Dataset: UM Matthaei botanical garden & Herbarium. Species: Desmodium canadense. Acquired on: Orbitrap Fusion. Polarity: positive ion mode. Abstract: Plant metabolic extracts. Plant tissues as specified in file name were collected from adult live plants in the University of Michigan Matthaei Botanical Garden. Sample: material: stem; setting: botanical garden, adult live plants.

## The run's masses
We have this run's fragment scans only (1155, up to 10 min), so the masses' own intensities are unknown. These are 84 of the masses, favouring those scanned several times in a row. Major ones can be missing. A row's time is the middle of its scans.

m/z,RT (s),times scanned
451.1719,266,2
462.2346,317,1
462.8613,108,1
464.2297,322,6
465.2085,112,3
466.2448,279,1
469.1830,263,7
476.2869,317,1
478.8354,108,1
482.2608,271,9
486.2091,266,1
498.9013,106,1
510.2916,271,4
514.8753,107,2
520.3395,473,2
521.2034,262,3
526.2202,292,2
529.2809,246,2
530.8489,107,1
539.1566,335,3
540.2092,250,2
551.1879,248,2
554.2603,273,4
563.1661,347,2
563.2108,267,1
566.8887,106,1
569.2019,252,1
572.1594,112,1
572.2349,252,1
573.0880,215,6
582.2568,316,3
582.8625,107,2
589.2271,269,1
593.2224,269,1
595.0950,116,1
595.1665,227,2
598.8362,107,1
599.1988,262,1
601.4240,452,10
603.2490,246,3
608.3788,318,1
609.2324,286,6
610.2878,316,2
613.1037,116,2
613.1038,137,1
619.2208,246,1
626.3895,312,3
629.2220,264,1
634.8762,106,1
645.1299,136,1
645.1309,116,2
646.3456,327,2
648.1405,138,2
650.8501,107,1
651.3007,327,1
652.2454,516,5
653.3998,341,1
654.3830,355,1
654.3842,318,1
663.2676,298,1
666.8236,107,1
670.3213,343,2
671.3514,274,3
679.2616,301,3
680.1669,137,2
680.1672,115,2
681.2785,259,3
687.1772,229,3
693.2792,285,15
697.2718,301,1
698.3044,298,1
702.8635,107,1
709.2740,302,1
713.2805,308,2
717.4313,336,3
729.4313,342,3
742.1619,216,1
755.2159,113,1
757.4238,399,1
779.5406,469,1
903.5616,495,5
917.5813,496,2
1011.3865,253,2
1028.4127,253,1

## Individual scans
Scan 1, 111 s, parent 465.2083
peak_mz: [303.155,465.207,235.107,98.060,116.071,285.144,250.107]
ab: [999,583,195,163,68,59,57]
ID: Tentatively COC1=C(NC(CCC(N)=O)COC2OC(CO)C(O)C(O)C2O)CC(O)(CO)CC1=O or a related isomer (C19H32N2O11, [M+H]+). Estimated probability 0.51.
Candidates for C19H32N2O11 [M+H]+, with the chance of each:
COC1=C(NC(CCC(N)=O)COC2OC(CO)C(O)C(O)C2O)CC(O)(CO)CC1=O, p=0.26
COC1=C(NC(CCC(N)=O)COC2C(CO)OC(O)C(O)C2O)CC(O)(CO)CC1=O, p=0.13
other, p=0.61
Assigned peaks:
98.060: C5H8NO+
116.071: C5H10NO2+
235.107: C12H15N2O3+
250.107: C13H16NO4+
285.144: C13H21N2O5+
303.155: C13H23N2O6+
465.207: C19H33N2O11+ precursor

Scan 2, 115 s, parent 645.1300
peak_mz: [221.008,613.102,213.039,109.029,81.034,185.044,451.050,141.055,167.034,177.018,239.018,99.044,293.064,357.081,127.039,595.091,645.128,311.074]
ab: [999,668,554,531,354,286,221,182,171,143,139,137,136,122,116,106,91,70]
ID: Ion C26H29O19+, likely [M+H]+ of C26H28O19; structure open. Estimated probability 0.95.
Assigned peaks:
81.034: C5H5O+
99.044: C5H7O2+
109.029: C6H5O2+
127.039: C6H7O3+
141.055: C7H9O3+
167.034: C8H7O4+
177.018: C9H5O4+
185.044: C8H9O5+
213.039: C9H9O6+
239.018: C10H7O7+
293.064: C14H13O7+
357.081: C15H17O10+
451.050: C19H15O13+
595.091: C25H23O17+
613.102: C25H25O18+ (loss of CH4O)
645.128: C26H29O19+ precursor

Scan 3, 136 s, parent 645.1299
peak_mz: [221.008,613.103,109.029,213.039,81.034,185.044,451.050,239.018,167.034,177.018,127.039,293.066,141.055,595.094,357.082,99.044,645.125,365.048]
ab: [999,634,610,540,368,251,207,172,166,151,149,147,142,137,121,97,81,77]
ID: Ion C26H29O19+, likely [M+H]+ of C26H28O19; structure open. Estimated probability 0.95. Likely class: Tannins.
Assigned peaks:
81.034: C5H5O+
99.044: C5H7O2+
109.029: C6H5O2+
127.039: C6H7O3+
141.055: C7H9O3+
167.034: C8H7O4+
177.018: C9H5O4+
185.044: C8H9O5+
213.039: C9H9O6+
239.018: C10H7O7+
293.066: C14H13O7+
357.082: C15H17O10+
451.050: C19H15O13+
595.094: C25H23O17+
613.103: C25H25O18+ (loss of CH4O)
645.125: C26H29O19+ precursor

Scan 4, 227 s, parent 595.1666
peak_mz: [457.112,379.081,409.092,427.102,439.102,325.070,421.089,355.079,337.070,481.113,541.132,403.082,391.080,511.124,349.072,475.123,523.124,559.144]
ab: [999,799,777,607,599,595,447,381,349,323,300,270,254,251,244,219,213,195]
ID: [M+H]+, C27H30O15, O=c1cc(-c2ccc(O)cc2)oc2c(C3OC(CO)C(O)C(O)C3O)c(O)c(C3OC(CO)C(O)C(O)C3O)c(O)c12, Vicenin 2 [level 2] Could also be 5,7-dihydroxy-3-(4-hydroxyphenyl)-6,8-bis[3,4,5-trihydroxy-6-(hydroxymethyl)oxan-2-yl]chromen-4-one (O=c1c(-c2ccc(O)cc2)coc2c(C3OC(CO)C(O)C(O)C3O)c(O)c(C3OC(CO)C(O)C(O)C3O)c(O)c12). (Phenylpropanoids and polyketides > Flavonoids).
Assigned peaks:
325.070: C18H13O6+
337.070: C19H13O6+
427.102: C22H19O9+
457.112: C23H21O10+
481.113: C25H21O10+
511.124: C26H23O11+
523.124: C27H23O11+
541.132: C27H25O12+ (loss of 3 H2O)
559.144: C27H27O13+ (loss of 2 H2O)

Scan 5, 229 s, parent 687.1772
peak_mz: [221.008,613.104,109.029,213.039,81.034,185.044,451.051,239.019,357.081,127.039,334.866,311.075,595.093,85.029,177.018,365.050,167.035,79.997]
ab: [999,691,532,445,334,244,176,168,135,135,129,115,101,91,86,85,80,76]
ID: Best formula C29H34O19 as [M+H]+; not identified further.
Assigned peaks:
81.034: C5H5O+
85.029: C4H5O2+
109.029: C6H5O2+
127.039: C6H7O3+
167.035: C8H7O4+
177.018: C9H5O4+
185.044: C8H9O5+
213.039: C9H9O6+
239.019: C10H7O7+
311.075: C14H15O8+
357.081: C15H17O10+
365.050: C16H13O10+
451.051: C19H15O13+
613.104: C25H25O18+ (loss of C4H10O)

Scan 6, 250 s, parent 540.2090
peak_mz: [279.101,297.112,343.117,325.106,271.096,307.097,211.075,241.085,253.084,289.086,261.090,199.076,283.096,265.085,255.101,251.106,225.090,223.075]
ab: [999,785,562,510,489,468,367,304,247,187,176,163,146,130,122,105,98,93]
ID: Ion C25H34NO12+, likely [M+NH4]+ of C25H30O12; structure open. Estimated probability 0.97.
Assigned peaks:
199.076: C13H11O2+
211.075: C14H11O2+
223.075: C15H11O2+
241.085: C15H13O3+
251.106: C17H15O2+
255.101: C16H15O3+
261.090: C18H13O2+
265.085: C17H13O3+
271.096: C16H15O4+
279.101: C18H15O3+
283.096: C17H15O4+
289.086: C19H13O3+
297.112: C18H17O4+
343.117: C19H19O6+

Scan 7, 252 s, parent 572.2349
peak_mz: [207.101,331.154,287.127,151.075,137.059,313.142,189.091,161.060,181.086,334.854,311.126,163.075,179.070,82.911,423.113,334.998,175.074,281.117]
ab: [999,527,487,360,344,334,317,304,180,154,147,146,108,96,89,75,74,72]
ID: Ion C26H38NO13+, likely [M+NH4]+ of C26H34O13; structure open. This scan alone may not settle the call. Estimated probability 0.81.
Assigned peaks:
137.059: C8H9O2+
151.075: C9H11O2+
161.060: C10H9O2+
163.075: C10H11O2+
179.070: C10H11O3+
181.086: C10H13O3+
189.091: C12H13O2+
207.101: C12H15O3+
281.117: C18H17O3+
287.127: C17H19O4+
313.142: C19H21O4+
331.154: C19H23O5+
423.113: C16H23O13+

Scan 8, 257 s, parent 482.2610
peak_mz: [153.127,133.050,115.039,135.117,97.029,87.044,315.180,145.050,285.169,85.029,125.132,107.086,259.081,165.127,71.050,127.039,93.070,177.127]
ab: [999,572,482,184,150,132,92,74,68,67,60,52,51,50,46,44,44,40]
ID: Ion C21H40NO11+, likely [M+NH4]+ of C21H36O11; structure open. Estimated probability 0.99.
Assigned peaks:
71.050: C4H7O+
85.029: C4H5O2+
87.044: C4H7O2+
93.070: C7H9+
97.029: C5H5O2+
107.086: C8H11+
115.039: C5H7O3+
125.132: C9H17+
127.039: C6H7O3+
133.050: C5H9O4+
135.117: C10H15+
145.050: C6H9O4+
153.127: C10H17O+
165.127: C11H17O+
177.127: C12H17O+
259.081: C11H15O7+
285.169: C15H25O5+
315.180: C16H27O6+

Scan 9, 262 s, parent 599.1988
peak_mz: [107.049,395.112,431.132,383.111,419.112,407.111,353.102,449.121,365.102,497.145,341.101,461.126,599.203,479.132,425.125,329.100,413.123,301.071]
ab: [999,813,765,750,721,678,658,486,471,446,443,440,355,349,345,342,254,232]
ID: [M+H]+ of C27H34O15, probably Phloretin + C-Hex, C-Hex, O=C(CCc1ccc(O)cc1)c1c(O)c(C2OC(CO)C(O)C(O)C2O)c(O)c(C2OC(CO)C(O)C(O)C2O)c1O.

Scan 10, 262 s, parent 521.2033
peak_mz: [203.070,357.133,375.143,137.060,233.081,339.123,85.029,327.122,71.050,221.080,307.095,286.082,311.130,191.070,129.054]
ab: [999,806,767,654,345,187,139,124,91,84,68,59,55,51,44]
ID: Ion C26H33O11+, likely [M+H]+ of C26H32O11; structure open. Estimated probability 0.86.
Assigned peaks:
71.050: C4H7O+
85.029: C4H5O2+
129.054: C6H9O3+
137.060: C8H9O2+
191.070: C11H11O3+
203.070: C12H11O3+
233.081: C13H13O4+
327.122: C19H19O5+
339.123: C20H19O5+
357.133: C20H21O6+
375.143: C20H23O7+

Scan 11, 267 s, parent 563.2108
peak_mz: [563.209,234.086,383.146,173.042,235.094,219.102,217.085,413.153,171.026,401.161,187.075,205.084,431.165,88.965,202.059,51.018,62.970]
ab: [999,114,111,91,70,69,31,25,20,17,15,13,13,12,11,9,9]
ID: Ion C26H36NaO12+, likely [M+Na]+ of C26H36O12; structure open. Estimated probability 0.96. Likely class: Lignan glycosides.
Candidates for C26H36O12 [M+Na]+, with the chance of each:
COc1cc(C(OC2OCC(O)C(O)C2O)C(CO)Oc2c(OC)cc(CCCO)cc2OC)ccc1O (in silico), p=0.15
other, p=0.85
Assigned peaks:
171.026: C5H8NaO5+
173.042: C5H10NaO5+
187.075: C12H11O2+
205.084: C10H14NaO3+
217.085: C13H13O3+
219.102: C13H15O3+
234.086: C11H15NaO4+•
235.094: C11H16NaO4+
383.146: C20H24NaO6+
401.161: C22H25O7+
563.209: C26H36NaO12+ precursor

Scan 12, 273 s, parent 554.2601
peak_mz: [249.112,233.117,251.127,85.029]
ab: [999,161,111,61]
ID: Tentatively COc1cc(C2c3c(cc(OC)c(O)c3OC)CC(CO)C2COC2OC(C)C(O)C(O)C2O)ccc1O or a related isomer (C27H36O11, [M+NH4]+). Estimated probability 0.52. Likely class: Lignan glycosides.
Assigned peaks:
85.029: C4H5O2+
233.117: C14H17O3+
249.112: C14H17O4+
251.127: C14H19O4+

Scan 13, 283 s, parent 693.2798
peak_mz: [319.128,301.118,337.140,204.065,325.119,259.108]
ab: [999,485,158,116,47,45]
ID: Ion C35H41N4O11+, likely [M+H]+ of C35H40N4O11; structure open. Estimated probability 0.74. Likely class: Tetrapyrroles and derivatives.
Candidates for C35H40N4O11 [M+H]+, with the chance of each:
COC(=O)C1C(=O)c2c([nH]c(Cc3[nH]c(C=O)c(C)c3CCO)c2C)C1c1[nH]c(C=C2NC(=O)C(C(O)CO)=C2CO)c(C)c1CCC(=O)O (in silico), p=0.11
other, p=0.89
Assigned peaks:
204.065: C11H10NO3+
259.108: C14H15N2O3+
301.118: C16H17N2O4+
319.128: C16H19N2O5+
325.119: C18H17N2O4+
337.140: C16H21N2O6+

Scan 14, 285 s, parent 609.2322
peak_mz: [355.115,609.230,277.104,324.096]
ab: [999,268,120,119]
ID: Ion C31H38NaO11+, likely [M+Na]+ of C31H38O11; structure open. Estimated probability 0.97.
Assigned peaks:
277.104: C13H18NaO5+
324.096: C17H17NaO5+•
355.115: C18H20NaO6+
609.230: C31H38NaO11+ precursor

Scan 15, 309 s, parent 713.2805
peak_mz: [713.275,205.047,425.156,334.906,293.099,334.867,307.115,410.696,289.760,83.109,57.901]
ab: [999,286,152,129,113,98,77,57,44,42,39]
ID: Ion C35H46NaO14+, likely [M+Na]+ of C35H46O14; structure open. Estimated probability 0.90.
Assigned peaks:
205.047: C9H10NaO4+
293.099: C13H18NaO6+
307.115: C14H20NaO6+
425.156: C22H26NaO7+
713.275: C35H46NaO14+ precursor

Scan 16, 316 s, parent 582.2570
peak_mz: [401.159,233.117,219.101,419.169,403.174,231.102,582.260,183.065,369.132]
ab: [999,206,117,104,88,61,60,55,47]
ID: Ion C28H40NO12+, likely [M+NH4]+ of C28H36O12; structure open. Estimated probability 0.99. Likely class: Lignan glycosides.
Assigned peaks:
183.065: C9H11O4+
219.101: C13H15O3+
231.102: C14H15O3+
233.117: C14H17O3+
401.159: C22H25O7+
403.174: C22H27O7+
419.169: C22H27O8+
582.260: C28H40NO12+ precursor

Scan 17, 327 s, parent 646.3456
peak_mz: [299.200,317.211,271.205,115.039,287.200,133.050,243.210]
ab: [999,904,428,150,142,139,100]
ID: Ion C31H52NO13+, likely [M+NH4]+ of C31H48O13; structure open. Estimated probability 0.98. Likely class: Prenol lipids.
Assigned peaks:
115.039: C5H7O3+
133.050: C5H9O4+
243.210: C18H27+
271.205: C19H27O+
287.200: C19H27O2+
299.200: C20H27O2+
317.211: C20H29O3+

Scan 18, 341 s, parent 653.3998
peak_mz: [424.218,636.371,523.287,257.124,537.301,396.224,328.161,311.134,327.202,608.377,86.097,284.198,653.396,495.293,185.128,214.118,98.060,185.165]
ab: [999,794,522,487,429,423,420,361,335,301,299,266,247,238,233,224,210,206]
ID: Ion C32H58N2NaO10+; neutral C32H58N2O10, RDBE 5; structure open.
Assigned peaks:
86.097: C5H12N+
98.060: C5H8NO+
185.128: C9H17N2O2+
185.165: C10H21N2O+
257.124: C9H21O8+
284.198: C17H27NNaO+
311.134: C12H23O9+
327.202: C14H31O8+
328.161: C12H26NO9+
396.224: C17H34NO9+
523.287: C26H44NaO9+
608.377: C31H55NNaO9+ (loss of CH3NO)
636.371: C32H55NNaO10+ (loss of NH3)
653.396: C32H58N2NaO10+ precursor

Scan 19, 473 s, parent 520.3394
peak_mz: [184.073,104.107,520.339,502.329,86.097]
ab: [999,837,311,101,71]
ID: LPC 18:2, C26H50NO7P, [M+H]+; lysophosphatidylcholine by its class-specific fragments.
Assigned peaks:
86.097: C5H12N+
104.107: C5H14NO+
184.073: C5H15NO4P+
502.329: C26H49NO6P+ (loss of H2O)
520.339: C26H51NO7P+ precursor

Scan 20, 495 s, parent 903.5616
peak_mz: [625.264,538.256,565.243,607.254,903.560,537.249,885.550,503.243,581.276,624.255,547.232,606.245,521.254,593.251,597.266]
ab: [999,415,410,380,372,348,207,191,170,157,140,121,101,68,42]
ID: Tentatively C=Cc1c(C)c2cc3nc(c4c5nc(cc6[nH]c(cc1[nH]2)c(C)c6CC)C(C)=C5C(=O)OC4(O)C(=O)OC)C(CCC(=O)OCC=C(C)CCCC(C)CCCC(C)CCCC(C)C)C3C or a related isomer (C55H74N4O7, [M+H]+). Estimated probability 0.62.
Assigned peaks:
537.249: C32H33N4O4+
538.256: C29H36N3O7+
565.243: C33H33N4O5+
581.276: C34H37N4O5+
607.254: C35H35N4O6+
625.264: C35H37N4O7+
885.550: C55H73N4O6+ (loss of H2O)
903.560: C55H75N4O7+ precursor

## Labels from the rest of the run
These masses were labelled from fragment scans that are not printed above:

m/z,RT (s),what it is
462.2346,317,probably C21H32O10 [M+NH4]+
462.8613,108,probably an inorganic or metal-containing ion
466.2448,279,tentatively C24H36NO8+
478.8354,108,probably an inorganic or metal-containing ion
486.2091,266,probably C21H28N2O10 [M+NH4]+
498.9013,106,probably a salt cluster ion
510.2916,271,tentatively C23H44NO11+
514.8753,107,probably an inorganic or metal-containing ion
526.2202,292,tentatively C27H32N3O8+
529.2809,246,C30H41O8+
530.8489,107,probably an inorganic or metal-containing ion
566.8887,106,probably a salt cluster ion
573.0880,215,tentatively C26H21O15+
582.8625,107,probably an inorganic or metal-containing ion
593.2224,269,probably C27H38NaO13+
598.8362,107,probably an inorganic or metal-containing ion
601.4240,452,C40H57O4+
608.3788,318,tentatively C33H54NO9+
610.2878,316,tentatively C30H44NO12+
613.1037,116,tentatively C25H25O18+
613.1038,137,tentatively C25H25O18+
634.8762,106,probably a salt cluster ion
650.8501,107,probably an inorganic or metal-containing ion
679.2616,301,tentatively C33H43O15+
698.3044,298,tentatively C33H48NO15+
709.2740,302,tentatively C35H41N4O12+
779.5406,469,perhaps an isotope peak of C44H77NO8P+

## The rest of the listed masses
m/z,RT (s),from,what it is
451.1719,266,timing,probably [M+H-H2O]+ of the molecule that gives 486.2091 (C21H28N2O10)
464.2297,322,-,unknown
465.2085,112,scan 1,"tentatively COC1=C(NC(CCC(N)=O)COC2OC(CO)C(O)C(O)C2O)CC(O)(CO)CC1=O or an isomer, C19H32N2O11 [M+H]+"
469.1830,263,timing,probably [M+H]+ of the molecule that gives 486.2091 (C21H28N2O10)
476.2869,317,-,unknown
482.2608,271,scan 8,probably C21H36O11 [M+NH4]+
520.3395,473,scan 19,"LPC 18:2, C26H50NO7P [M+H]+"
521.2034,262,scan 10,probably C26H32O11 [M+H]+
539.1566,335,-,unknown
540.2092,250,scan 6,probably C25H30O12 [M+NH4]+
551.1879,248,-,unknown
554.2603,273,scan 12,"tentatively COc1cc(C2c3c(cc(OC)c(O)c3OC)CC(CO)C2COC2OC(C)C(O)C(O)C2O)ccc1O or an isomer, C27H36O11 [M+NH4]+"
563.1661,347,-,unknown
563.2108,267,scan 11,probably C26H36O12 [M+Na]+
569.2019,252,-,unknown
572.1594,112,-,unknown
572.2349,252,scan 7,probably C26H34O13 [M+NH4]+
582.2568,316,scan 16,probably C28H36O12 [M+NH4]+
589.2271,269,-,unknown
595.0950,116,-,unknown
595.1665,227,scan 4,"putatively Vicenin 2 or an isomer, C27H30O15 [M+H]+"
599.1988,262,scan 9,"likely Phloretin + C-Hex, C-Hex, C27H34O15 [M+H]+"
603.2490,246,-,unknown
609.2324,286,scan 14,probably C31H38O11 [M+Na]+
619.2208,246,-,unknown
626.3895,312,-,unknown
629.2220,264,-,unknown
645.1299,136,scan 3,probably C26H28O19 [M+H]+
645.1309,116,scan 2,probably C26H28O19 [M+H]+
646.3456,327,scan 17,probably C31H48O13 [M+NH4]+
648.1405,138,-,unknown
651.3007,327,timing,probably [M+Na]+ of the molecule that gives 646.3456 (C31H48O13)
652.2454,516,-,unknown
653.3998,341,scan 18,C32H58N2NaO10+
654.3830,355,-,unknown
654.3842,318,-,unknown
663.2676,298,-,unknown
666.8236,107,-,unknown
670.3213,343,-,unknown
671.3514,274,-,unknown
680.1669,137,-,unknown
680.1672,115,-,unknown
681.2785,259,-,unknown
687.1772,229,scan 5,probably C29H34O19 [M+H]+
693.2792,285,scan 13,probably C35H40N4O11 [M+H]+
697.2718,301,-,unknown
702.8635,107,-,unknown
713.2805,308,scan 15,probably C35H46O14 [M+Na]+
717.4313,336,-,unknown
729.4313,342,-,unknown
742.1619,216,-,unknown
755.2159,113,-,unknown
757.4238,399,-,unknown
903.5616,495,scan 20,"tentatively C=Cc1c(C)c2cc3nc(c4c5nc(cc6[nH]c(cc1[nH]2)c(C)c6CC)C(C)=C5C(=O)OC4(O)C(=O)OC)C(CCC(=O)OCC=C(C)CCCC(C)CCCC(C)CCCC(C)C)C3C or an isomer, C55H74N4O7 [M+H]+"
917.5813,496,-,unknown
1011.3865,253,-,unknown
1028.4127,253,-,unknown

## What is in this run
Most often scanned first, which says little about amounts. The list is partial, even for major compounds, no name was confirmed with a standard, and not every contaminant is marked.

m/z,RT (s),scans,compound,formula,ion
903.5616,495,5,tentatively C=Cc1c(C)c2cc3nc(c4c5nc(cc6[nH]c(cc1[nH]2)c(C)c6CC)C(C)=C5C(=O)OC4(O)C(=O)OC)C(CCC(=O)OCC=C(C)CCCC(C)CCCC(C)CCCC(C)C)C3C or an isomer,C55H74N4O7,[M+H]+
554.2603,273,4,tentatively COc1cc(C2c3c(cc(OC)c(O)c3OC)CC(CO)C2COC2OC(C)C(O)C(O)C2O)ccc1O or an isomer,C27H36O11,[M+NH4]+
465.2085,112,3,tentatively COC1=C(NC(CCC(N)=O)COC2OC(CO)C(O)C(O)C2O)CC(O)(CO)CC1=O or an isomer,C19H32N2O11,[M+H]+
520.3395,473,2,LPC 18:2,C26H50NO7P,[M+H]+
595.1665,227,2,putatively Vicenin 2 or an isomer,C27H30O15,[M+H]+
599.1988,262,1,"likely Phloretin + C-Hex, C-Hex",C27H34O15,[M+H]+